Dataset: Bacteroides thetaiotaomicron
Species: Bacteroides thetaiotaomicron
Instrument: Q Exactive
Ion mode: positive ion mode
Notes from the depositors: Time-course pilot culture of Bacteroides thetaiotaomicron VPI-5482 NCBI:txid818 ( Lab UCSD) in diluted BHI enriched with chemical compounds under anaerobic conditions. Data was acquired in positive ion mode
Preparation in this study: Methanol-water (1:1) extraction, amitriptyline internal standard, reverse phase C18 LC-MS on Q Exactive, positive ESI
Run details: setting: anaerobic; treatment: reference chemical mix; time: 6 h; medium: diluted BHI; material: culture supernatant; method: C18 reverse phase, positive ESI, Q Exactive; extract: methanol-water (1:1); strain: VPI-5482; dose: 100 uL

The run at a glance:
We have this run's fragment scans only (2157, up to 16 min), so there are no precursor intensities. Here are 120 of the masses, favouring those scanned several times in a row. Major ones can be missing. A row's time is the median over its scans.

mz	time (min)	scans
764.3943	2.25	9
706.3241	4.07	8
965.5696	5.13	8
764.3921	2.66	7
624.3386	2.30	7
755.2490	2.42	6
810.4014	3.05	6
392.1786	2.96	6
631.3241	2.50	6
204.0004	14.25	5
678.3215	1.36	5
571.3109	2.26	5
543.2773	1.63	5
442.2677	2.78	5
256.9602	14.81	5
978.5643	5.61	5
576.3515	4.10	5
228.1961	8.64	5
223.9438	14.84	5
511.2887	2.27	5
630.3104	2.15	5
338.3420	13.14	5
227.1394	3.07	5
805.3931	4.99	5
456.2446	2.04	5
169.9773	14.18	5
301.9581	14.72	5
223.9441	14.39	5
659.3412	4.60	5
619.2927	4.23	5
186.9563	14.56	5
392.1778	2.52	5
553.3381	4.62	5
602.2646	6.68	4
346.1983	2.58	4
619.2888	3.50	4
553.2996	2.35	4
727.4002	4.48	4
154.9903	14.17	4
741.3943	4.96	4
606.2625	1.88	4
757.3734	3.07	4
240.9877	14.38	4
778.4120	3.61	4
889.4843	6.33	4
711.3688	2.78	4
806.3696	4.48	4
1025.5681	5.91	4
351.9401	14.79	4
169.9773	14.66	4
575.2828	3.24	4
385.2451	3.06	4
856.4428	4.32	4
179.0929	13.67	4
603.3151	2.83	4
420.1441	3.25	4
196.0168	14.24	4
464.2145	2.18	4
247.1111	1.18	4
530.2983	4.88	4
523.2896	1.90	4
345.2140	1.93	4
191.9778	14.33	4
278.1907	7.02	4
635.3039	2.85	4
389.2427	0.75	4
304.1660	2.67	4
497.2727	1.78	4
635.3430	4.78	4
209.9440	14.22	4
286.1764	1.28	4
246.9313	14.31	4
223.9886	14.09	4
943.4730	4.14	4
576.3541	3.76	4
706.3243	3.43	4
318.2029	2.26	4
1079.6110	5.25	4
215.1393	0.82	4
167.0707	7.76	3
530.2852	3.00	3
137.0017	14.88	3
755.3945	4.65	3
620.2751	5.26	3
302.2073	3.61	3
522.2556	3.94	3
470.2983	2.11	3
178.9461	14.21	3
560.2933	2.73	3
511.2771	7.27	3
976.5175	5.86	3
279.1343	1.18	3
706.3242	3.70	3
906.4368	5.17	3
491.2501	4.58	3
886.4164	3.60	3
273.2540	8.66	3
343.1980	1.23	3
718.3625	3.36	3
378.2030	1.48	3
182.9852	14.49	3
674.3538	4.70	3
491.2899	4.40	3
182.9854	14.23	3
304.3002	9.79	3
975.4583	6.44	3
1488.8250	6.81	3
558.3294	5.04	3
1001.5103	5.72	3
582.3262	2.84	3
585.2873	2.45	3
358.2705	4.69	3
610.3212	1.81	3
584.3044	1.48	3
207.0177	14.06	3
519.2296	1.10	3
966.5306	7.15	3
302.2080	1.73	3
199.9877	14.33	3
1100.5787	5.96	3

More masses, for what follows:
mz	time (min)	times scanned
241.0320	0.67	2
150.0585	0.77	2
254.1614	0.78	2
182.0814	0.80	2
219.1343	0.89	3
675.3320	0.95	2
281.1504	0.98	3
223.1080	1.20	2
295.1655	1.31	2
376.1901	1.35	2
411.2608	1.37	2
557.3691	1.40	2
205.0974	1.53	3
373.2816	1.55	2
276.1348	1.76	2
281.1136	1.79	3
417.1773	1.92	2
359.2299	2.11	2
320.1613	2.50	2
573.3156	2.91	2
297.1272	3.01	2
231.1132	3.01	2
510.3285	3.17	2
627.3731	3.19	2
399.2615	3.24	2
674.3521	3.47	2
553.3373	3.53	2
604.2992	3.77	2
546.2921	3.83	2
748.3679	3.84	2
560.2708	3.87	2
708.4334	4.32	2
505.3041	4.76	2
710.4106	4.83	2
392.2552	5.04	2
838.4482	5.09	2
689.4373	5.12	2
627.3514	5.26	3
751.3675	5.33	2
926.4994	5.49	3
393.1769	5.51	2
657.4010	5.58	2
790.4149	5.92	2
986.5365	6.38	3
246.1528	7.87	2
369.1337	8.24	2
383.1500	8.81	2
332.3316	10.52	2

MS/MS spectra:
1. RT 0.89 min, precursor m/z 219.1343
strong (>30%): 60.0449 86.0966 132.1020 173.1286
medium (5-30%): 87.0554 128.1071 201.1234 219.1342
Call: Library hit: Serylleucine; C9H18N2O4; [M+H]+; CC(C)CC(NC(=O)C(N)CO)C(=O)O. No standard was run, so an isomer is possible. Compound class: Organic acids and derivatives > Carboxylic acids and derivatives.
Fragment ions: 219.1342 = C9H19N2O4+ (precursor); 201.1234 = C9H17N2O3+; 173.1286 = C8H17N2O2+; 132.1020 = C6H14NO2+; 128.1071 = C7H14NO+; 87.0554 = C3H7N2O+; 86.0966 = C5H12N+; 60.0449 = C2H6NO+

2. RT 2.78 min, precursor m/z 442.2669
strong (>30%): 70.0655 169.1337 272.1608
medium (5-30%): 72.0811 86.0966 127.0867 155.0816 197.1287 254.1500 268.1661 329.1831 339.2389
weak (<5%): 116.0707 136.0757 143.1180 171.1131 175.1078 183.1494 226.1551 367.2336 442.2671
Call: [M+H]+ of C20H35N5O6; a weak lead is CCC(C)C(N)C(=O)N1CCCC1C(=O)NCC(=O)NC(C(=O)NCC(=O)O)C(C)C or something close to it. Likely class: Polypeptides.
Fragment ions: 442.2671 = C20H36N5O6+ (precursor); 367.2336 = C18H31N4O4+; 339.2389 = C17H31N4O3+; 329.1831 = C14H25N4O5+; 272.1608 = C12H22N3O4+; 268.1661 = C13H22N3O3+; 254.1500 = C12H20N3O3+; 226.1551 = C11H20N3O2+; 197.1287 = C10H17N2O2+; 175.1078 = C7H15N2O3+; 169.1337 = C9H17N2O+; 155.0816 = C7H11N2O2+; 143.1180 = C7H15N2O+; 136.0757 = C8H10NO+; 127.0867 = C6H11N2O+; 86.0966 = C5H12N+; 72.0811 = C4H10N+; 70.0655 = C4H8N+

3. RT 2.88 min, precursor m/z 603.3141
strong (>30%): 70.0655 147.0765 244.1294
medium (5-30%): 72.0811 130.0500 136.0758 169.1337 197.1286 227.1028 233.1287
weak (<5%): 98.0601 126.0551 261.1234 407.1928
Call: Likely CC(C)C(N)C(=O)N1CCCC1C(=O)NC(Cc1ccc(O)cc1)C(=O)N1CCCC1C(=O)NC(CCC(N)=O)C(=O)O or a close isomer (C29H42N6O8, [M+H]+). Likely class: Polypeptides.
Fragment ions: 261.1234 = C14H17N2O3+; 244.1294 = C10H18N3O4+; 233.1287 = C13H17N2O2+; 227.1028 = C10H15N2O4+; 197.1286 = C10H17N2O2+; 169.1337 = C9H17N2O+; 147.0765 = C5H11N2O3+; 136.0758 = C8H10NO+; 130.0500 = C5H8NO3+; 98.0601 = C5H8NO+; 72.0811 = C4H10N+; 70.0655 = C4H8N+

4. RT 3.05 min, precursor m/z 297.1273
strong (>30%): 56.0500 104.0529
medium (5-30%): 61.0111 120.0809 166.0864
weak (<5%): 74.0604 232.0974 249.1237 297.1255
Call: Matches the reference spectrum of H-Met-Phe-OH. Formula C14H20N2O3S, ion [M+H]+, structure CSCCC(N)C(=O)NC(Cc1ccccc1)C(=O)O. Regioisomers cannot be ruled out by MS2. Compound class: Organic acids and derivatives > Carboxylic acids and derivatives.
Fragment ions: 297.1255 = C14H21N2O3S+ (precursor); 249.1237 = C13H17N2O3+; 232.0974 = C13H14NO3+; 166.0864 = C9H12NO2+ (*NC(Cc1ccccc1)C(=O)O); 120.0809 = C8H10N+ phenylalanine immonium; 104.0529 = C4H10NS+ (*C(N)CCSC); 74.0604 = C3H8NO+; 61.0111 = C2H5S+; 56.0500 = C3H6N+

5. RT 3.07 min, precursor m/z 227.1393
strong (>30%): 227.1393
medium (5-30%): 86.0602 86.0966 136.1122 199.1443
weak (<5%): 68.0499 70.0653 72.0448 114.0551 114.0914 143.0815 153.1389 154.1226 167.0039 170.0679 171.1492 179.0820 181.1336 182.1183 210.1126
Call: [M+H]+ of cyclo(L-Leu-L-4-Hyp) (C11H18N2O3); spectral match. CC(C)CC1NC(=O)C2CC(O)CN2C1=O No standard was run, so an isomer is possible. Belongs to Organic acids and derivatives > Carboxylic acids and derivatives.
Fragment ions: 227.1393 = C11H19N2O3+ (precursor); 210.1126 = C11H16NO3+; 199.1443 = C10H19N2O2+; 182.1183 = C10H16NO2+; 181.1336 = C10H17N2O+; 171.1492 = C9H19N2O+; 154.1226 = C9H16NO+; 153.1389 = C9H17N2+; 143.0815 = C6H11N2O2+; 136.1122 = C9H14N+; 114.0914 = C6H12NO+; 114.0551 = C5H8NO2+; 86.0966 = C5H12N+; 86.0602 = C4H8NO+; 72.0448 = C3H6NO+; 68.0499 = C4H6N+

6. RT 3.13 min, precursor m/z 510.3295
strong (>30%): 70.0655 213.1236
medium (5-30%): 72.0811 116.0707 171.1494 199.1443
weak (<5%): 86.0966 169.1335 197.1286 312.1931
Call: Likely CC(C)C(N)C(=O)NC(C(=O)NC(C(=O)N1CCCC1C(=O)N1CCCC1C(=O)O)C(C)C)C(C)C or a close isomer (C25H43N5O6, [M+H]+). Likely class: Polypeptides.
Fragment ions: 213.1236 = C10H17N2O3+; 199.1443 = C10H19N2O2+; 171.1494 = C9H19N2O+; 116.0707 = C5H10NO2+; 72.0811 = C4H10N+; 70.0655 = C4H8N+

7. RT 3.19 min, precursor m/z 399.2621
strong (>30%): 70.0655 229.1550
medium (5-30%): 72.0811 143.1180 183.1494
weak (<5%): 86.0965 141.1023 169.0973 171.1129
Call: [M+H]+ of C19H34N4O5; a weak lead is CCC(C)C(NC(=O)C1CCCN1C(=O)C(NC(=O)C(C)N)C(C)C)C(=O)O or something close to it.
Fragment ions: 229.1550 = C11H21N2O3+; 183.1494 = C10H19N2O+; 143.1180 = C7H15N2O+; 72.0811 = C4H10N+; 70.0655 = C4H8N+
Chance of each structure for C19H34N4O5 [M+H]+: CCC(C)C(NC(=O)C1CCCN1C(=O)C(NC(=O)C(C)N)C(C)C)C(=O)O: 36%; CC(C)CC(NC(=O)C1CCCN1C(=O)C(NC(=O)C(C)N)C(C)C)C(=O)O (in silico): 3%; other: 61%

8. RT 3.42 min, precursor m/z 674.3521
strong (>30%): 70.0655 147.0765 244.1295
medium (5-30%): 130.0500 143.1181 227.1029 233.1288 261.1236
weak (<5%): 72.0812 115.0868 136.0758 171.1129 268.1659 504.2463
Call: [M+H]+ of C32H47N7O9; a weak lead is CC(N)C(=O)NC(C(=O)N1CCCC1C(=O)NC(Cc1ccc(O)cc1)C(=O)N1CCCC1C(=O)NC(CCC(N)=O)C(=O)O)C(C)C or something close to it. Likely class: Carboxylic acids and derivatives.
Fragment ions: 261.1236 = C14H17N2O3+; 244.1295 = C10H18N3O4+; 233.1288 = C13H17N2O2+; 227.1029 = C10H15N2O4+; 147.0765 = C5H11N2O3+; 143.1181 = C7H15N2O+; 130.0500 = C5H8NO3+; 70.0655 = C4H8N+

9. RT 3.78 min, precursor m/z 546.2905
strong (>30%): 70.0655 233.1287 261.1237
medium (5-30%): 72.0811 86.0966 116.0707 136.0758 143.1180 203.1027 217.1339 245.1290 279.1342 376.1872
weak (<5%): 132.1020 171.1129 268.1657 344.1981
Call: [M+H]+ of C27H39N5O7; a weak lead is CC(N)C(=O)NC(C(=O)N1CCCC1C(=O)NC(Cc1ccc(O)cc1)C(=O)N1CCCC1C(=O)O)C(C)C or something close to it. Likely class: Polypeptides.
Fragment ions: 376.1872 = C19H26N3O5+; 279.1342 = C14H19N2O4+; 261.1237 = C14H17N2O3+; 245.1290 = C14H17N2O2+; 233.1287 = C13H17N2O2+; 217.1339 = C13H17N2O+; 203.1027 = C8H15N2O4+; 171.1129 = C8H15N2O2+; 143.1180 = C7H15N2O+; 136.0758 = C8H10NO+; 116.0707 = C5H10NO2+; 86.0966 = C5H12N+; 72.0811 = C4H10N+; 70.0655 = C4H8N+

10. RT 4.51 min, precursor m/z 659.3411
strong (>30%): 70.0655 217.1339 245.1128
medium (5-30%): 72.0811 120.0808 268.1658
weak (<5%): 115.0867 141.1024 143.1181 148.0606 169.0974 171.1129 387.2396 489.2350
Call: Likely CC(NC(=O)C(N)C(C)C)C(=O)N1CCCC1C(=O)NC(Cc1ccccc1)C(=O)N1CCCC1C(=O)NC(CCC(=O)O)C(=O)O or a close isomer (C32H46N6O9, [M+H]+). Likely class: Carboxylic acids and derivatives.
Fragment ions: 268.1658 = C13H22N3O3+; 245.1128 = C10H17N2O5+; 217.1339 = C13H17N2O+; 171.1129 = C8H15N2O2+; 120.0808 = C8H10N+; 72.0811 = C4H10N+; 70.0655 = C4H8N+

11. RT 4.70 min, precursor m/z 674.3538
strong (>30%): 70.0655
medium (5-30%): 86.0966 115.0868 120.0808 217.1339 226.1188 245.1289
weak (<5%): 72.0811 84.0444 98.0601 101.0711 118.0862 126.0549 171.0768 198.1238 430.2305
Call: [M+H]+ of C32H47N7O9; a weak lead is CC(C)C(NC(=O)C(CO)NC(=O)C(CCC(N)=O)NC(=O)C1CCCN1C(=O)C1CCCN1C(=O)C(N)Cc1ccccc1)C(=O)O or something close to it. Likely class: Polypeptides.
Fragment ions: 245.1289 = C14H17N2O2+; 226.1188 = C10H16N3O3+; 217.1339 = C13H17N2O+; 126.0549 = C6H8NO2+; 120.0808 = C8H10N+; 115.0868 = C5H11N2O+; 98.0601 = C5H8NO+; 86.0966 = C5H12N+; 70.0655 = C4H8N+

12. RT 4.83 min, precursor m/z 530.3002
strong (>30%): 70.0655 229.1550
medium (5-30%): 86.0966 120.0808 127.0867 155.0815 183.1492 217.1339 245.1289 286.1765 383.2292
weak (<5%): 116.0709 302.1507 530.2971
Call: [M+H]+ of C27H39N5O6; a weak lead is CCC(C)C(NC(=O)C1CCCN1C(=O)CNC(=O)C1CCCN1C(=O)C(N)Cc1ccccc1)C(=O)O or something close to it. Likely class: Polypeptides.
Fragment ions: 530.2971 = C27H40N5O6+ (precursor); 383.2292 = C18H31N4O5+; 286.1765 = C13H24N3O4+; 245.1289 = C14H17N2O2+; 229.1550 = C11H21N2O3+; 217.1339 = C13H17N2O+; 183.1492 = C10H19N2O+; 155.0815 = C7H11N2O2+; 127.0867 = C6H11N2O+; 120.0808 = C8H10N+; 86.0966 = C5H12N+; 70.0655 = C4H8N+
Chance of each structure for C27H39N5O6 [M+H]+: CCC(C)C(NC(=O)C1CCCN1C(=O)CNC(=O)C1CCCN1C(=O)C(N)Cc1ccccc1)C(=O)O: 40%; CC(C)CC(NC(=O)C1CCCN1C(=O)CNC(=O)C1CCCN1C(=O)C(N)Cc1ccccc1)C(=O)O (in silico): 4%; other: 56%

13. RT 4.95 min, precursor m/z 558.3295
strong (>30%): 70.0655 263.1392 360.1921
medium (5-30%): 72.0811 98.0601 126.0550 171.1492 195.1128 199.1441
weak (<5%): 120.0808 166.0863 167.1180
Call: Likely CC(C)C(N)C(=O)NC(C(=O)N1CCCC1C(=O)N1CCCC1C(=O)NC(Cc1ccccc1)C(=O)O)C(C)C or a close isomer (C29H43N5O6, [M+H]+). Likely class: Polypeptides.
Fragment ions: 360.1921 = C19H26N3O4+; 263.1392 = C14H19N2O3+; 199.1441 = C10H19N2O2+; 195.1128 = C10H15N2O2+; 171.1492 = C9H19N2O+; 126.0550 = C6H8NO2+; 98.0601 = C5H8NO+; 72.0811 = C4H10N+; 70.0655 = C4H8N+

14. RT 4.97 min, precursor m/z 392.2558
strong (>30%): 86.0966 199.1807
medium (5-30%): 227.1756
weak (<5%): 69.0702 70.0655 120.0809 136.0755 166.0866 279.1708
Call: [M+H]+ of C21H33N3O4; a weak lead is Leu-Leu-Phe, CC(C)CC(N)C(=O)NC(CC(C)C)C(=O)NC(Cc1ccccc1)C(=O)O or something close to it. Likely class: Polypeptides.
Fragment ions: 227.1756 = C12H23N2O2+; 199.1807 = C11H23N2O+; 120.0809 = C8H10N+; 86.0966 = C5H12N+; 70.0655 = C4H8N+
Chance of each structure for C21H33N3O4 [M+H]+: Leu-Leu-Phe, CC(C)CC(N)C(=O)NC(CC(C)C)C(=O)NC(Cc1ccccc1)C(=O)O: 21%; Ile-Leu-Phe, CCC(C)C(N)C(=O)NC(CC(C)C)C(=O)NC(Cc1ccccc1)C(=O)O: 5%; Leu-Ile-Phe, CCC(C)C(NC(=O)C(N)CC(C)C)C(=O)NC(Cc1ccccc1)C(=O)O: 5%; Ile-Ile-Phe, CCC(C)C(N)C(=O)NC(C(=O)NC(Cc1ccccc1)C(=O)O)C(C)CC: 4%; other: 65%

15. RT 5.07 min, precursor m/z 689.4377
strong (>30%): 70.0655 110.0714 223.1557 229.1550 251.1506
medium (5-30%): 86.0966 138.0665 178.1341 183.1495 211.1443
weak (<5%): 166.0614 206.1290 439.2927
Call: [M+H]+ of C34H56N8O7; a weak lead is CC(C)CC(NC(=O)C1CCCN1C(=O)C(CC(C)C)NC(=O)C1CCCN1C(=O)C(CC(C)C)NC(=O)C(N)Cc1cnc[nH]1)C(=O)O or something close to it.
Fragment ions: 251.1506 = C12H19N4O2+; 229.1550 = C11H21N2O3+; 223.1557 = C11H19N4O+; 211.1443 = C11H19N2O2+; 206.1290 = C11H16N3O+; 183.1495 = C10H19N2O+; 178.1341 = C10H16N3+; 138.0665 = C6H8N3O+; 110.0714 = C5H8N3+; 86.0966 = C5H12N+; 70.0655 = C4H8N+
Chance of each structure for C34H56N8O7 [M+H]+: CC(C)CC(NC(=O)C1CCCN1C(=O)C(CC(C)C)NC(=O)C1CCCN1C(=O)C(CC(C)C)NC(=O)C(N)Cc1cnc[nH]1)C(=O)O: 31%; CC(C)CC(N)C(=O)NC(Cc1cnc[nH]1)C(=O)NC(CC(C)C)C(=O)N1CCCC1C(=O)NC(CC(C)C)C(=O)N1CCCC1C(=O)O: 4%; other: 65%

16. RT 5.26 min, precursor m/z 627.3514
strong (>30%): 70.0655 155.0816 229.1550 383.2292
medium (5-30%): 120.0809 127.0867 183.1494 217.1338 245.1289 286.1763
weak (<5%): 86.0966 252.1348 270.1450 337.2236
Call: Likely Isoleucine, L-prolyl-phenylalanyl-prolylglycyl-prolyl-, CCC(C)C(NC(=O)C1CCCN1C(=O)CNC(=O)C1CCCN1C(=O)C(Cc1ccccc1)NC(=O)C1CCCN1)C(=O)O or a close isomer (C32H46N6O7, [M+H]+). Likely class: Polypeptides.
Fragment ions: 383.2292 = C18H31N4O5+; 286.1763 = C13H24N3O4+; 245.1289 = C14H17N2O2+; 229.1550 = C11H21N2O3+; 217.1338 = C13H17N2O+; 183.1494 = C10H19N2O+; 155.0816 = C7H11N2O2+; 127.0867 = C6H11N2O+; 120.0809 = C8H10N+; 86.0966 = C5H12N+; 70.0655 = C4H8N+

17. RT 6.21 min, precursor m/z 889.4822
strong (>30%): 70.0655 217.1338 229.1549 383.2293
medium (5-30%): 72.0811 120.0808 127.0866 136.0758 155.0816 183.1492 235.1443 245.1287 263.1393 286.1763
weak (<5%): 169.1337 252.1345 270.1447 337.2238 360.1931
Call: [M+H]+ of C46H64N8O10; a weak lead is CCC(C)C(NC(=O)C1CCCN1C(=O)CNC(=O)C1CCCN1C(=O)C(Cc1ccccc1)NC(=O)C1CCCN1C(=O)C(Cc1ccc(O)cc1)NC(=O)C(N)C(C)C)C(=O)O or something close to it. Likely class: Carboxylic acids and derivatives.
Fragment ions: 286.1763 = C13H24N3O4+; 263.1393 = C14H19N2O3+; 245.1287 = C14H17N2O2+; 235.1443 = C13H19N2O2+; 229.1549 = C11H21N2O3+; 217.1338 = C13H17N2O+; 183.1492 = C10H19N2O+; 155.0816 = C7H11N2O2+; 136.0758 = C8H10NO+; 127.0866 = C6H11N2O+; 120.0808 = C8H10N+; 72.0811 = C4H10N+; 70.0655 = C4H8N+
Chance of each structure for C46H64N8O10 [M+H]+: CCC(C)C(NC(=O)C1CCCN1C(=O)CNC(=O)C1CCCN1C(=O)C(Cc1ccccc1)NC(=O)C1CCCN1C(=O)C(Cc1ccc(O)cc1)NC(=O)C(N)C(C)C)C(=O)O: 23%; CCC(C)C(NC(=O)C1CCCN1C(=O)CNC(=O)C1CCCN1C(=O)C(Cc1ccccc1)NC(=O)C1CCCN1C(=O)C(NC(=O)C(N)Cc1ccc(O)cc1)C(C)C)C(=O)O (in silico): 3%; other: 74%

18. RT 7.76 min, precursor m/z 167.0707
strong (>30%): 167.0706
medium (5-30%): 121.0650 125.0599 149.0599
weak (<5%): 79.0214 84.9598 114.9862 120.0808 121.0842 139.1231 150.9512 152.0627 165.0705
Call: Tentatively Paeonol, COc1ccc(C(C)=O)c(O)c1 (C9H10O3, [M+H]+). Likely class: Organooxygen compounds.
Fragment ions: 167.0706 = C9H11O3+ (precursor); 149.0599 = C9H9O2+; 125.0599 = C7H9O2+; 121.0650 = C8H9O+
Chance of each structure for C9H10O3 [M+H]+: Paeonol, COc1ccc(C(C)=O)c(O)c1: 67%; 2'-Hydroxy-5'-methoxyacetophenone, COc1ccc(O)c(C(C)=O)c1: 5%; COc1cccc(O)c1C(C)=O: 5%; other: 23%

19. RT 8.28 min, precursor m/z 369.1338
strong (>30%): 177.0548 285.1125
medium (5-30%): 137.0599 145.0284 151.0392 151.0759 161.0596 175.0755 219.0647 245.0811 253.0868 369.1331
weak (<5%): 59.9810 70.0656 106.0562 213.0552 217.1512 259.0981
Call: Level 2: curcumin | C21H20O6 | [M+H]+ | COc1cc(C=CC(=O)CC(=O)C=Cc2ccc(O)c(OC)c2)ccc1O Could also be COc1cc(C=CC(=O)C=C(O)C=Cc2ccc(O)c(OC)c2)ccc1O. Compound class: Diarylheptanoids.
Fragment ions: 369.1331 = C21H21O6+ (precursor); 285.1125 = C17H17O4+; 253.0868 = C16H13O3+; 245.0811 = C14H13O4+; 219.0647 = C12H11O4+; 213.0552 = C13H9O3+; 177.0548 = C10H9O3+; 175.0755 = C11H11O2+; 161.0596 = C10H9O2+; 151.0759 = C9H11O2+; 151.0392 = C8H7O3+; 145.0284 = C9H5O2+; 137.0599 = C8H9O2+

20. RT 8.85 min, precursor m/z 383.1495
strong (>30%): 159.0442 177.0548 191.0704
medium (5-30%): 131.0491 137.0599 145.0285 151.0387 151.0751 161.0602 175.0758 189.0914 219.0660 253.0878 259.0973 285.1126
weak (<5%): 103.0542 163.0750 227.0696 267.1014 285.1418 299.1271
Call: [M+H]+ of C22H22O6; a weak lead is COc1cc(C=CC(=O)CC(=O)C=Cc2ccc(OC)c(OC)c2)ccc1O or something close to it.
Fragment ions: 285.1126 = C17H17O4+; 259.0973 = C15H15O4+; 219.0660 = C12H11O4+; 191.0704 = C11H11O3+; 189.0914 = C12H13O2+; 177.0548 = C10H9O3+; 175.0758 = C11H11O2+; 161.0602 = C10H9O2+; 159.0442 = C10H7O2+; 151.0751 = C9H11O2+; 151.0387 = C8H7O3+; 145.0285 = C9H5O2+; 137.0599 = C8H9O2+; 131.0491 = C9H7O+
Chance of each structure for C22H22O6 [M+H]+: COc1cc(C=CC(=O)CC(=O)C=Cc2ccc(OC)c(OC)c2)ccc1O: 19%; COc1cc(C=CC(=O)CC(=O)C=Cc2cc(C)c(O)c(OC)c2)ccc1O: 17%; 1,8-bis(4-hydroxy-3-methoxyphenyl)octa-1,6-diene-3,5-dione, COc1cc(C=CC(=O)CC(=O)C=CCc2ccc(O)c(OC)c2)ccc1O: 10%; COC1=CC(C=CC(=O)C=C(O)C=Cc2ccc(O)c(OC)c2)=CCC=C1O: 5%; COc1cc(C=CC(=O)CC(=O)C(C)=Cc2ccc(O)c(OC)c2)ccc1O (in silico): 3%; other: 46%

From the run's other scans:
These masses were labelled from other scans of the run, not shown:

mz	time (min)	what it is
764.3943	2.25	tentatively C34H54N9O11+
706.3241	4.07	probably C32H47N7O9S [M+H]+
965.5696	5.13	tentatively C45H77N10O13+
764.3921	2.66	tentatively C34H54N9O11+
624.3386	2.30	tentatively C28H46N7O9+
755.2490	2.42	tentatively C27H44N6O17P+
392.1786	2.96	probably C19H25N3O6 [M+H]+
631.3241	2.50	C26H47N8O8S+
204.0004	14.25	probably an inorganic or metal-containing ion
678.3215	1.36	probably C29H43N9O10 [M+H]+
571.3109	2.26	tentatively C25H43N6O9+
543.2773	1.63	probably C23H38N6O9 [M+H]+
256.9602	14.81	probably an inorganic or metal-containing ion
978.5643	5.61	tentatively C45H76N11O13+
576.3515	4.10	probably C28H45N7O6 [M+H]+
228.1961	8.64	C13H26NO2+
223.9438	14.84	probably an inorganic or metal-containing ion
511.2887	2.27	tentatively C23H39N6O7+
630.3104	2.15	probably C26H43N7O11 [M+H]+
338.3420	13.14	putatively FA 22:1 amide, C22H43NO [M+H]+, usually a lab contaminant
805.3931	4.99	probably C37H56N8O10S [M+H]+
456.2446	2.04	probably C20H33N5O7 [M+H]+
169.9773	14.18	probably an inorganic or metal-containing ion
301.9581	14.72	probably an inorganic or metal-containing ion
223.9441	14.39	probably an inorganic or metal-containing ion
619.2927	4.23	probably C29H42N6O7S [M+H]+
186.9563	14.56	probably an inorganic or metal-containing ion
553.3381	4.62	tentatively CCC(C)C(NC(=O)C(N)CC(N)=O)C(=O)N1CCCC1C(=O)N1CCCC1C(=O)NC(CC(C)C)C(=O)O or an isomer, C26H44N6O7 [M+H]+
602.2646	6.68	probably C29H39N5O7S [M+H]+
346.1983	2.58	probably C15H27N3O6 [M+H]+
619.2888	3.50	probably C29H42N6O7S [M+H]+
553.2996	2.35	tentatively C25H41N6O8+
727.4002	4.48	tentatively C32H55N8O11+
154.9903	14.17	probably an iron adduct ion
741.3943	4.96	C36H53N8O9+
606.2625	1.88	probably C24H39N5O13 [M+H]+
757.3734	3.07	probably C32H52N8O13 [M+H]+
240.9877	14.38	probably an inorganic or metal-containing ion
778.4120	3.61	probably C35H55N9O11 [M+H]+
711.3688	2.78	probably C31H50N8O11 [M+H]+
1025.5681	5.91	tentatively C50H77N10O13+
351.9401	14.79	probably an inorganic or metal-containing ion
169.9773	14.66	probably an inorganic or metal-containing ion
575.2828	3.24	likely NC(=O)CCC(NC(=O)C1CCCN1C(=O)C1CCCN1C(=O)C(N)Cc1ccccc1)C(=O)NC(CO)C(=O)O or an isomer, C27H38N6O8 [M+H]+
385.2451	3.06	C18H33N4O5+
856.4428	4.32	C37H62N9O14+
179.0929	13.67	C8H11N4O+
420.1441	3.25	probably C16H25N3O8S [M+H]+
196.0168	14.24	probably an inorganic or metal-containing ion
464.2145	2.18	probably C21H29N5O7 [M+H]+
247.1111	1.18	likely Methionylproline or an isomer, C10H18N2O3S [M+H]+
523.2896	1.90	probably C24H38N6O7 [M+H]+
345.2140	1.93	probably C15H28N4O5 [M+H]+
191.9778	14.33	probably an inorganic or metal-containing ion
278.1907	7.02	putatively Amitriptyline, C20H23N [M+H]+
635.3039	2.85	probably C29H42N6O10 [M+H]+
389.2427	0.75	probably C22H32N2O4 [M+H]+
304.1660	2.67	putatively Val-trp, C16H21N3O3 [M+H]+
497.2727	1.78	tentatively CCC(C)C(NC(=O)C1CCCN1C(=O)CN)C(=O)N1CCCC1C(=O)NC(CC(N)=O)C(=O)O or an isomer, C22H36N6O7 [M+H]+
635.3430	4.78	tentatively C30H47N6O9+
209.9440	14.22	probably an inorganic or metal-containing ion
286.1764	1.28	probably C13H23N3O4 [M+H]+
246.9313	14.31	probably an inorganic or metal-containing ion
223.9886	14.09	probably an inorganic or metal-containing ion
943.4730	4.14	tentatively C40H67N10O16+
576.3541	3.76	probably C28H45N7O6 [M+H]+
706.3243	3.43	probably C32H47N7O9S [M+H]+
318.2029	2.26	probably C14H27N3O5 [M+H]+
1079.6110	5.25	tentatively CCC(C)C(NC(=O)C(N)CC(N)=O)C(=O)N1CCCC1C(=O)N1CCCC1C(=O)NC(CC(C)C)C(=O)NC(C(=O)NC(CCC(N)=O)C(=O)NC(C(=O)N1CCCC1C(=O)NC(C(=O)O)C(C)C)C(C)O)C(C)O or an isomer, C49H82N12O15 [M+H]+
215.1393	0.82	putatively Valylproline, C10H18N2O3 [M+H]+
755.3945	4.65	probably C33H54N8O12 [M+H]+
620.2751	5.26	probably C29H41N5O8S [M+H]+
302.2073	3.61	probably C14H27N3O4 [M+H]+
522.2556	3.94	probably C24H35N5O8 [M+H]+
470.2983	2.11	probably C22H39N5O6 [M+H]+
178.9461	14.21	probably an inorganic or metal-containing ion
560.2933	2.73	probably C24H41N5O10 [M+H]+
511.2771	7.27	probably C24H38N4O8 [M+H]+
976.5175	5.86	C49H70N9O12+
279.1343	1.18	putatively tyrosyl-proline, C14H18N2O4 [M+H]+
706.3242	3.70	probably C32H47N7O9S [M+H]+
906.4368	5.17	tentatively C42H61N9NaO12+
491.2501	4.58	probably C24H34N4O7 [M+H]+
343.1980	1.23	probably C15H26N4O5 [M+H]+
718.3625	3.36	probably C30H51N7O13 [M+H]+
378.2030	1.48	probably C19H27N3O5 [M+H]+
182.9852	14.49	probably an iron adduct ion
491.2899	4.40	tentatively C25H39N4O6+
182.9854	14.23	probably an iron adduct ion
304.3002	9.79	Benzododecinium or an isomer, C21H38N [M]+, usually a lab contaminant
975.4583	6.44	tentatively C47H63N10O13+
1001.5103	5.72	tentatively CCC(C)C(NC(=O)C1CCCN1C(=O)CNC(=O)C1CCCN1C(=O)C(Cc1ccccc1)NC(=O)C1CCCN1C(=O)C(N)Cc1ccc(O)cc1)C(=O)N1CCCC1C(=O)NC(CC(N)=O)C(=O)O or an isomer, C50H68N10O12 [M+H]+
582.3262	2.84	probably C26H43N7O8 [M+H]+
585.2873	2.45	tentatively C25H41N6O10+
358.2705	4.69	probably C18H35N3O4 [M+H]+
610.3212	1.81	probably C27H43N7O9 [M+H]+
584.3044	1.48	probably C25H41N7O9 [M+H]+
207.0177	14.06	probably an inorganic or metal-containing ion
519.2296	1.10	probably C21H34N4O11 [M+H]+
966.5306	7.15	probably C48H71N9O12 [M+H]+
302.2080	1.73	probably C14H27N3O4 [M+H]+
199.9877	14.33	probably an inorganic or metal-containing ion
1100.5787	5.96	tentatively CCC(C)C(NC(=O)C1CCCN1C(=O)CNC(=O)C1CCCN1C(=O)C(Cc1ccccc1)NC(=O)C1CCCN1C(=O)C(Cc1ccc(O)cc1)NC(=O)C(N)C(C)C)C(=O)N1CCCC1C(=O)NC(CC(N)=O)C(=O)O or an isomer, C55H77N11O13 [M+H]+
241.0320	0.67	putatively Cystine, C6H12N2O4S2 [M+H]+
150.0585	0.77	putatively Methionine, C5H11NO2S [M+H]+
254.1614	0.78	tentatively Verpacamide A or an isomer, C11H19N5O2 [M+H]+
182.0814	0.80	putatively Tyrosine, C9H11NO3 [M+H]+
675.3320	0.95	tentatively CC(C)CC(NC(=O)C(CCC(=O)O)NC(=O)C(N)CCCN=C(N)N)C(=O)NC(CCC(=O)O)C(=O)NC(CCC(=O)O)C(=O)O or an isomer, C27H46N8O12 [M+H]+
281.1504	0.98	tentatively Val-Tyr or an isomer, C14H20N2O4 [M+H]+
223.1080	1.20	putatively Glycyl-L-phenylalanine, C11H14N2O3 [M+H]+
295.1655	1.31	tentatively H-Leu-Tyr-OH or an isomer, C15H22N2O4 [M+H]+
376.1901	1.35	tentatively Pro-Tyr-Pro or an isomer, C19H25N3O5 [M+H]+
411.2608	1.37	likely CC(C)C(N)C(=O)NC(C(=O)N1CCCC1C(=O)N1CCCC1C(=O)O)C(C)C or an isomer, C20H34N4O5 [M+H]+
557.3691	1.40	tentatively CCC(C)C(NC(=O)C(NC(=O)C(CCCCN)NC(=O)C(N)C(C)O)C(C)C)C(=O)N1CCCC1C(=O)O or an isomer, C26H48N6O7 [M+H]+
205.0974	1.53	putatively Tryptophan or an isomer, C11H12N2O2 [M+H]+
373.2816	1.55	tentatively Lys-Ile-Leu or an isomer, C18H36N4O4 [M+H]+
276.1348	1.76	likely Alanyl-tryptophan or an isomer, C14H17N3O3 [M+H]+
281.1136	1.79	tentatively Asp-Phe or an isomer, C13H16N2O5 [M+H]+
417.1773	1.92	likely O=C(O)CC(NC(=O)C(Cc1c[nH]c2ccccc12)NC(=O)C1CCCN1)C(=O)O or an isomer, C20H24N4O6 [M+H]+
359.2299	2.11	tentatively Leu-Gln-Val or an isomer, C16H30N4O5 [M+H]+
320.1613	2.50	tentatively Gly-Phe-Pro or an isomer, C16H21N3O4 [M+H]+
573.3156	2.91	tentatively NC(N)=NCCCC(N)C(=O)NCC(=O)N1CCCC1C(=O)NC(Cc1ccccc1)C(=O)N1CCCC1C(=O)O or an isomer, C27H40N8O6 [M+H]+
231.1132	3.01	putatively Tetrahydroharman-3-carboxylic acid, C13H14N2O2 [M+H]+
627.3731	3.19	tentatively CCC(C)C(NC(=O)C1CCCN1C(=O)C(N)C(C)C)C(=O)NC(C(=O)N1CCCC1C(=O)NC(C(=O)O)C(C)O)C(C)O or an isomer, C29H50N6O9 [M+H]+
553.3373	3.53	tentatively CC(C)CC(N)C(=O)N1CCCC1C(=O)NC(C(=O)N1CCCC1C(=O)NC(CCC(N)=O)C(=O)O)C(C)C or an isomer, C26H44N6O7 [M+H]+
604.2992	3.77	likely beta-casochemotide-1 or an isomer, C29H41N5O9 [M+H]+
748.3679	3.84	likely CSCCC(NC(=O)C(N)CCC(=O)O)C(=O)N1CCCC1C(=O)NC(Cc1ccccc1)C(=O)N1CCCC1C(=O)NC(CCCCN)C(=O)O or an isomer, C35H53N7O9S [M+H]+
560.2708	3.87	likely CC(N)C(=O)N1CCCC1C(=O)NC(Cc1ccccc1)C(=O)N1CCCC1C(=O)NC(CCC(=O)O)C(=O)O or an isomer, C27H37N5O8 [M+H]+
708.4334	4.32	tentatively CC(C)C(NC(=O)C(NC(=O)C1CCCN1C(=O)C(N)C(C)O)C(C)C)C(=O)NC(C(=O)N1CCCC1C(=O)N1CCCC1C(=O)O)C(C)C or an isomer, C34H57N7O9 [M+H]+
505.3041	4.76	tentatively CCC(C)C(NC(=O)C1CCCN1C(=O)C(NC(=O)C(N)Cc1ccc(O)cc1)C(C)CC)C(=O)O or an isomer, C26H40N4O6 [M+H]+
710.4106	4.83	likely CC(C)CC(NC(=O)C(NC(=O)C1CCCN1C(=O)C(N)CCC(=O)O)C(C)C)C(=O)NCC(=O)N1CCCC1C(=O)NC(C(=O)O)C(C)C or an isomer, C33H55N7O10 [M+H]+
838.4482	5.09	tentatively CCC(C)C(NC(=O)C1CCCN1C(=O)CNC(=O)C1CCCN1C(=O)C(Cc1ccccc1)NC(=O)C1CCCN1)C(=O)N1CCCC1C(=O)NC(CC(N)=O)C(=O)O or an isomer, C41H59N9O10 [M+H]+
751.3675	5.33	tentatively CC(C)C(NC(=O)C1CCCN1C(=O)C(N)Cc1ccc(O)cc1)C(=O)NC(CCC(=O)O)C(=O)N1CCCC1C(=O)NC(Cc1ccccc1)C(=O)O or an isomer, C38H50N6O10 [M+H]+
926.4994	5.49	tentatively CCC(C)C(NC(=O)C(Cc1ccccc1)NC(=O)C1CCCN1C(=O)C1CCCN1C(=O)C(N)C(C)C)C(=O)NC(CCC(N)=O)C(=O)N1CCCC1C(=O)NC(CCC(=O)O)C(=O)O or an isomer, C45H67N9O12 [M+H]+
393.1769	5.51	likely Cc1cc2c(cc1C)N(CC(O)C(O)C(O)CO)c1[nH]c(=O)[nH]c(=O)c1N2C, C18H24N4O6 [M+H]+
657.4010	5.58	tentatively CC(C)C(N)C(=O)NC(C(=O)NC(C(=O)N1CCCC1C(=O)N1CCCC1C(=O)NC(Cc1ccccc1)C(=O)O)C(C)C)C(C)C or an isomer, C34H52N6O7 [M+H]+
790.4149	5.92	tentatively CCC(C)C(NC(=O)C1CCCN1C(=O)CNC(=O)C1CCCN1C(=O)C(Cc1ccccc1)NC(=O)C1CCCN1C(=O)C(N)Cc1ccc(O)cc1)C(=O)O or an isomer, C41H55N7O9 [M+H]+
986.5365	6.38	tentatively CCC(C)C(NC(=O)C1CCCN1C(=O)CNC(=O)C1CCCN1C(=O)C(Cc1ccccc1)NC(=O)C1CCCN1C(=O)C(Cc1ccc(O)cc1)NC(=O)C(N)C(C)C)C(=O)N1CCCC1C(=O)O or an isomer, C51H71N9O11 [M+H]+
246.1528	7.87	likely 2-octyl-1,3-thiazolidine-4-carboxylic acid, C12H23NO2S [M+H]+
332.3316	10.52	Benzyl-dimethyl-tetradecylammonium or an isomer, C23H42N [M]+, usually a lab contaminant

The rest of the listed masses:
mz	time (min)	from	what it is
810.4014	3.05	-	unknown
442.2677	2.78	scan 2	tentatively CCC(C)C(N)C(=O)N1CCCC1C(=O)NCC(=O)NC(C(=O)NCC(=O)O)C(C)C or an isomer, C20H35N5O6 [M+H]+
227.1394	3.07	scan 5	putatively cyclo(L-Leu-L-4-Hyp) or an isomer, C11H18N2O3 [M+H]+
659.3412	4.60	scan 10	likely CC(NC(=O)C(N)C(C)C)C(=O)N1CCCC1C(=O)NC(Cc1ccccc1)C(=O)N1CCCC1C(=O)NC(CCC(=O)O)C(=O)O or an isomer, C32H46N6O9 [M+H]+
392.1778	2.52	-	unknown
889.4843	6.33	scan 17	tentatively CCC(C)C(NC(=O)C1CCCN1C(=O)CNC(=O)C1CCCN1C(=O)C(Cc1ccccc1)NC(=O)C1CCCN1C(=O)C(Cc1ccc(O)cc1)NC(=O)C(N)C(C)C)C(=O)O or an isomer, C46H64N8O10 [M+H]+
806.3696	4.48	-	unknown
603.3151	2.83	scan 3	likely CC(C)C(N)C(=O)N1CCCC1C(=O)NC(Cc1ccc(O)cc1)C(=O)N1CCCC1C(=O)NC(CCC(N)=O)C(=O)O or an isomer, C29H42N6O8 [M+H]+
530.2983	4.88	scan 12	tentatively CCC(C)C(NC(=O)C1CCCN1C(=O)CNC(=O)C1CCCN1C(=O)C(N)Cc1ccccc1)C(=O)O or an isomer, C27H39N5O6 [M+H]+
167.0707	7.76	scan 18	tentatively Paeonol, C9H10O3 [M+H]+
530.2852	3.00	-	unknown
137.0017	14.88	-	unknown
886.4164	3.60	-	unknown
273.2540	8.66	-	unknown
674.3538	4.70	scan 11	tentatively CC(C)C(NC(=O)C(CO)NC(=O)C(CCC(N)=O)NC(=O)C1CCCN1C(=O)C1CCCN1C(=O)C(N)Cc1ccccc1)C(=O)O or an isomer, C32H47N7O9 [M+H]+
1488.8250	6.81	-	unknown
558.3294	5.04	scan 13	likely CC(C)C(N)C(=O)NC(C(=O)N1CCCC1C(=O)N1CCCC1C(=O)NC(Cc1ccccc1)C(=O)O)C(C)C or an isomer, C29H43N5O6 [M+H]+
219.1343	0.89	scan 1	putatively Serylleucine or an isomer, C9H18N2O4 [M+H]+
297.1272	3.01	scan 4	putatively H-Met-Phe-OH, C14H20N2O3S [M+H]+
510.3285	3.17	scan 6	likely CC(C)C(N)C(=O)NC(C(=O)NC(C(=O)N1CCCC1C(=O)N1CCCC1C(=O)O)C(C)C)C(C)C or an isomer, C25H43N5O6 [M+H]+
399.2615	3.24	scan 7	tentatively CCC(C)C(NC(=O)C1CCCN1C(=O)C(NC(=O)C(C)N)C(C)C)C(=O)O or an isomer, C19H34N4O5 [M+H]+
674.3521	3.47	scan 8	tentatively CC(N)C(=O)NC(C(=O)N1CCCC1C(=O)NC(Cc1ccc(O)cc1)C(=O)N1CCCC1C(=O)NC(CCC(N)=O)C(=O)O)C(C)C or an isomer, C32H47N7O9 [M+H]+
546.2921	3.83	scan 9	tentatively CC(N)C(=O)NC(C(=O)N1CCCC1C(=O)NC(Cc1ccc(O)cc1)C(=O)N1CCCC1C(=O)O)C(C)C or an isomer, C27H39N5O7 [M+H]+
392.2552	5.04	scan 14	tentatively Leu-Leu-Phe or an isomer, C21H33N3O4 [M+H]+
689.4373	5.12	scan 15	tentatively CC(C)CC(NC(=O)C1CCCN1C(=O)C(CC(C)C)NC(=O)C1CCCN1C(=O)C(CC(C)C)NC(=O)C(N)Cc1cnc[nH]1)C(=O)O or an isomer, C34H56N8O7 [M+H]+
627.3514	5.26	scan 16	likely Isoleucine, L-prolyl-phenylalanyl-prolylglycyl-prolyl- or an isomer, C32H46N6O7 [M+H]+
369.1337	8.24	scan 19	putatively curcumin or an isomer, C21H20O6 [M+H]+
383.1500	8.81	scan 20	tentatively COc1cc(C=CC(=O)CC(=O)C=Cc2ccc(OC)c(OC)c2)ccc1O or an isomer, C22H22O6 [M+H]+

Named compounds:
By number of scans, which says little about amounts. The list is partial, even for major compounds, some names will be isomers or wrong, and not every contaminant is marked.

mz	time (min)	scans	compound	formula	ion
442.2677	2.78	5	tentatively CCC(C)C(N)C(=O)N1CCCC1C(=O)NCC(=O)NC(C(=O)NCC(=O)O)C(C)C or an isomer	C20H35N5O6	[M+H]+
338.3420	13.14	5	putatively FA 22:1 amide, usually a lab contaminant	C22H43NO	[M+H]+
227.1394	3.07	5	putatively cyclo(L-Leu-L-4-Hyp) or an isomer	C11H18N2O3	[M+H]+
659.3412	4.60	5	likely CC(NC(=O)C(N)C(C)C)C(=O)N1CCCC1C(=O)NC(Cc1ccccc1)C(=O)N1CCCC1C(=O)NC(CCC(=O)O)C(=O)O or an isomer	C32H46N6O9	[M+H]+
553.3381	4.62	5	tentatively CCC(C)C(NC(=O)C(N)CC(N)=O)C(=O)N1CCCC1C(=O)N1CCCC1C(=O)NC(CC(C)C)C(=O)O or an isomer	C26H44N6O7	[M+H]+
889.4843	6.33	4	tentatively CCC(C)C(NC(=O)C1CCCN1C(=O)CNC(=O)C1CCCN1C(=O)C(Cc1ccccc1)NC(=O)C1CCCN1C(=O)C(Cc1ccc(O)cc1)NC(=O)C(N)C(C)C)C(=O)O or an isomer	C46H64N8O10	[M+H]+
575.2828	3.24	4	likely NC(=O)CCC(NC(=O)C1CCCN1C(=O)C1CCCN1C(=O)C(N)Cc1ccccc1)C(=O)NC(CO)C(=O)O or an isomer	C27H38N6O8	[M+H]+
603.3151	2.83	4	likely CC(C)C(N)C(=O)N1CCCC1C(=O)NC(Cc1ccc(O)cc1)C(=O)N1CCCC1C(=O)NC(CCC(N)=O)C(=O)O or an isomer	C29H42N6O8	[M+H]+
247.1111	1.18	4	likely Methionylproline or an isomer	C10H18N2O3S	[M+H]+
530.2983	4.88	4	tentatively CCC(C)C(NC(=O)C1CCCN1C(=O)CNC(=O)C1CCCN1C(=O)C(N)Cc1ccccc1)C(=O)O or an isomer	C27H39N5O6	[M+H]+
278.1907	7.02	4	putatively Amitriptyline	C20H23N	[M+H]+
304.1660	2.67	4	putatively Val-trp	C16H21N3O3	[M+H]+
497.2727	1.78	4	tentatively CCC(C)C(NC(=O)C1CCCN1C(=O)CN)C(=O)N1CCCC1C(=O)NC(CC(N)=O)C(=O)O or an isomer	C22H36N6O7	[M+H]+
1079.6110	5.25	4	tentatively CCC(C)C(NC(=O)C(N)CC(N)=O)C(=O)N1CCCC1C(=O)N1CCCC1C(=O)NC(CC(C)C)C(=O)NC(C(=O)NC(CCC(N)=O)C(=O)NC(C(=O)N1CCCC1C(=O)NC(C(=O)O)C(C)C)C(C)O)C(C)O or an isomer	C49H82N12O15	[M+H]+
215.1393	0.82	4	putatively Valylproline	C10H18N2O3	[M+H]+
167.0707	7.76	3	tentatively Paeonol	C9H10O3	[M+H]+
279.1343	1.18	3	putatively tyrosyl-proline	C14H18N2O4	[M+H]+
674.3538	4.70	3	tentatively CC(C)C(NC(=O)C(CO)NC(=O)C(CCC(N)=O)NC(=O)C1CCCN1C(=O)C1CCCN1C(=O)C(N)Cc1ccccc1)C(=O)O or an isomer	C32H47N7O9	[M+H]+
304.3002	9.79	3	Benzododecinium or an isomer, usually a lab contaminant	C21H38N	[M]+
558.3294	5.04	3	likely CC(C)C(N)C(=O)NC(C(=O)N1CCCC1C(=O)N1CCCC1C(=O)NC(Cc1ccccc1)C(=O)O)C(C)C or an isomer	C29H43N5O6	[M+H]+
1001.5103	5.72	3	tentatively CCC(C)C(NC(=O)C1CCCN1C(=O)CNC(=O)C1CCCN1C(=O)C(Cc1ccccc1)NC(=O)C1CCCN1C(=O)C(N)Cc1ccc(O)cc1)C(=O)N1CCCC1C(=O)NC(CC(N)=O)C(=O)O or an isomer	C50H68N10O12	[M+H]+
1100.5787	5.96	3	tentatively CCC(C)C(NC(=O)C1CCCN1C(=O)CNC(=O)C1CCCN1C(=O)C(Cc1ccccc1)NC(=O)C1CCCN1C(=O)C(Cc1ccc(O)cc1)NC(=O)C(N)C(C)C)C(=O)N1CCCC1C(=O)NC(CC(N)=O)C(=O)O or an isomer	C55H77N11O13	[M+H]+
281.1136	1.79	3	tentatively Asp-Phe or an isomer	C13H16N2O5	[M+H]+
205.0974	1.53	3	putatively Tryptophan or an isomer	C11H12N2O2	[M+H]+
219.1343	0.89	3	putatively Serylleucine or an isomer	C9H18N2O4	[M+H]+
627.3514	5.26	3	likely Isoleucine, L-prolyl-phenylalanyl-prolylglycyl-prolyl- or an isomer	C32H46N6O7	[M+H]+
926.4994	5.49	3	tentatively CCC(C)C(NC(=O)C(Cc1ccccc1)NC(=O)C1CCCN1C(=O)C1CCCN1C(=O)C(N)C(C)C)C(=O)NC(CCC(N)=O)C(=O)N1CCCC1C(=O)NC(CCC(=O)O)C(=O)O or an isomer	C45H67N9O12	[M+H]+
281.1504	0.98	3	tentatively Val-Tyr or an isomer	C14H20N2O4	[M+H]+
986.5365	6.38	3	tentatively CCC(C)C(NC(=O)C1CCCN1C(=O)CNC(=O)C1CCCN1C(=O)C(Cc1ccccc1)NC(=O)C1CCCN1C(=O)C(Cc1ccc(O)cc1)NC(=O)C(N)C(C)C)C(=O)N1CCCC1C(=O)O or an isomer	C51H71N9O11	[M+H]+
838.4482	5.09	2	tentatively CCC(C)C(NC(=O)C1CCCN1C(=O)CNC(=O)C1CCCN1C(=O)C(Cc1ccccc1)NC(=O)C1CCCN1)C(=O)N1CCCC1C(=O)NC(CC(N)=O)C(=O)O or an isomer	C41H59N9O10	[M+H]+
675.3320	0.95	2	tentatively CC(C)CC(NC(=O)C(CCC(=O)O)NC(=O)C(N)CCCN=C(N)N)C(=O)NC(CCC(=O)O)C(=O)NC(CCC(=O)O)C(=O)O or an isomer	C27H46N8O12	[M+H]+
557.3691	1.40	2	tentatively CCC(C)C(NC(=O)C(NC(=O)C(CCCCN)NC(=O)C(N)C(C)O)C(C)C)C(=O)N1CCCC1C(=O)O or an isomer	C26H48N6O7	[M+H]+
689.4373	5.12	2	tentatively CC(C)CC(NC(=O)C1CCCN1C(=O)C(CC(C)C)NC(=O)C1CCCN1C(=O)C(CC(C)C)NC(=O)C(N)Cc1cnc[nH]1)C(=O)O or an isomer	C34H56N8O7	[M+H]+
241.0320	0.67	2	putatively Cystine	C6H12N2O4S2	[M+H]+
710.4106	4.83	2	likely CC(C)CC(NC(=O)C(NC(=O)C1CCCN1C(=O)C(N)CCC(=O)O)C(C)C)C(=O)NCC(=O)N1CCCC1C(=O)NC(C(=O)O)C(C)C or an isomer	C33H55N7O10	[M+H]+
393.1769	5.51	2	likely Cc1cc2c(cc1C)N(CC(O)C(O)C(O)CO)c1[nH]c(=O)[nH]c(=O)c1N2C	C18H24N4O6	[M+H]+
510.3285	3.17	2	likely CC(C)C(N)C(=O)NC(C(=O)NC(C(=O)N1CCCC1C(=O)N1CCCC1C(=O)O)C(C)C)C(C)C or an isomer	C25H43N5O6	[M+H]+
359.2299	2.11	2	tentatively Leu-Gln-Val or an isomer	C16H30N4O5	[M+H]+
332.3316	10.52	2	Benzyl-dimethyl-tetradecylammonium or an isomer, usually a lab contaminant	C23H42N	[M]+
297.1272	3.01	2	putatively H-Met-Phe-OH	C14H20N2O3S	[M+H]+
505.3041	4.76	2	tentatively CCC(C)C(NC(=O)C1CCCN1C(=O)C(NC(=O)C(N)Cc1ccc(O)cc1)C(C)CC)C(=O)O or an isomer	C26H40N4O6	[M+H]+
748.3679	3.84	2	likely CSCCC(NC(=O)C(N)CCC(=O)O)C(=O)N1CCCC1C(=O)NC(Cc1ccccc1)C(=O)N1CCCC1C(=O)NC(CCCCN)C(=O)O or an isomer	C35H53N7O9S	[M+H]+
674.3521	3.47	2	tentatively CC(N)C(=O)NC(C(=O)N1CCCC1C(=O)NC(Cc1ccc(O)cc1)C(=O)N1CCCC1C(=O)NC(CCC(N)=O)C(=O)O)C(C)C or an isomer	C32H47N7O9	[M+H]+
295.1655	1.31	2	tentatively H-Leu-Tyr-OH or an isomer	C15H22N2O4	[M+H]+
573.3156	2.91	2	tentatively NC(N)=NCCCC(N)C(=O)NCC(=O)N1CCCC1C(=O)NC(Cc1ccccc1)C(=O)N1CCCC1C(=O)O or an isomer	C27H40N8O6	[M+H]+
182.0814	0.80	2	putatively Tyrosine	C9H11NO3	[M+H]+
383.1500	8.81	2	tentatively COc1cc(C=CC(=O)CC(=O)C=Cc2ccc(OC)c(OC)c2)ccc1O or an isomer	C22H22O6	[M+H]+
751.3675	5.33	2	tentatively CC(C)C(NC(=O)C1CCCN1C(=O)C(N)Cc1ccc(O)cc1)C(=O)NC(CCC(=O)O)C(=O)N1CCCC1C(=O)NC(Cc1ccccc1)C(=O)O or an isomer	C38H50N6O10	[M+H]+
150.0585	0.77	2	putatively Methionine	C5H11NO2S	[M+H]+
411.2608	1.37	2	likely CC(C)C(N)C(=O)NC(C(=O)N1CCCC1C(=O)N1CCCC1C(=O)O)C(C)C or an isomer	C20H34N4O5	[M+H]+
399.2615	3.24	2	tentatively CCC(C)C(NC(=O)C1CCCN1C(=O)C(NC(=O)C(C)N)C(C)C)C(=O)O or an isomer	C19H34N4O5	[M+H]+
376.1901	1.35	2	tentatively Pro-Tyr-Pro or an isomer	C19H25N3O5	[M+H]+
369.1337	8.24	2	putatively curcumin or an isomer	C21H20O6	[M+H]+
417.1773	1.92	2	likely O=C(O)CC(NC(=O)C(Cc1c[nH]c2ccccc12)NC(=O)C1CCCN1)C(=O)O or an isomer	C20H24N4O6	[M+H]+
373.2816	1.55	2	tentatively Lys-Ile-Leu or an isomer	C18H36N4O4	[M+H]+
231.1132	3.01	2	putatively Tetrahydroharman-3-carboxylic acid	C13H14N2O2	[M+H]+
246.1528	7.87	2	likely 2-octyl-1,3-thiazolidine-4-carboxylic acid	C12H23NO2S	[M+H]+
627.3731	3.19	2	tentatively CCC(C)C(NC(=O)C1CCCN1C(=O)C(N)C(C)C)C(=O)NC(C(=O)N1CCCC1C(=O)NC(C(=O)O)C(C)O)C(C)O or an isomer	C29H50N6O9	[M+H]+
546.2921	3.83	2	tentatively CC(N)C(=O)NC(C(=O)N1CCCC1C(=O)NC(Cc1ccc(O)cc1)C(=O)N1CCCC1C(=O)O)C(C)C or an isomer	C27H39N5O7	[M+H]+
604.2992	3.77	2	likely beta-casochemotide-1 or an isomer	C29H41N5O9	[M+H]+
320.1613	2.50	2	tentatively Gly-Phe-Pro or an isomer	C16H21N3O4	[M+H]+
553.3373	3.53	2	tentatively CC(C)CC(N)C(=O)N1CCCC1C(=O)NC(C(=O)N1CCCC1C(=O)NC(CCC(N)=O)C(=O)O)C(C)C or an isomer	C26H44N6O7	[M+H]+
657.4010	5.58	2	tentatively CC(C)C(N)C(=O)NC(C(=O)NC(C(=O)N1CCCC1C(=O)N1CCCC1C(=O)NC(Cc1ccccc1)C(=O)O)C(C)C)C(C)C or an isomer	C34H52N6O7	[M+H]+
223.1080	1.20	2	putatively Glycyl-L-phenylalanine	C11H14N2O3	[M+H]+
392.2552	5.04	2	tentatively Leu-Leu-Phe or an isomer	C21H33N3O4	[M+H]+
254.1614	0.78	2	tentatively Verpacamide A or an isomer	C11H19N5O2	[M+H]+
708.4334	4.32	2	tentatively CC(C)C(NC(=O)C(NC(=O)C1CCCN1C(=O)C(N)C(C)O)C(C)C)C(=O)NC(C(=O)N1CCCC1C(=O)N1CCCC1C(=O)O)C(C)C or an isomer	C34H57N7O9	[M+H]+
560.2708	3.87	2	likely CC(N)C(=O)N1CCCC1C(=O)NC(Cc1ccccc1)C(=O)N1CCCC1C(=O)NC(CCC(=O)O)C(=O)O or an isomer	C27H37N5O8	[M+H]+
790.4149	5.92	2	tentatively CCC(C)C(NC(=O)C1CCCN1C(=O)CNC(=O)C1CCCN1C(=O)C(Cc1ccccc1)NC(=O)C1CCCN1C(=O)C(N)Cc1ccc(O)cc1)C(=O)O or an isomer	C41H55N7O9	[M+H]+
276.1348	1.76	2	likely Alanyl-tryptophan or an isomer	C14H17N3O3	[M+H]+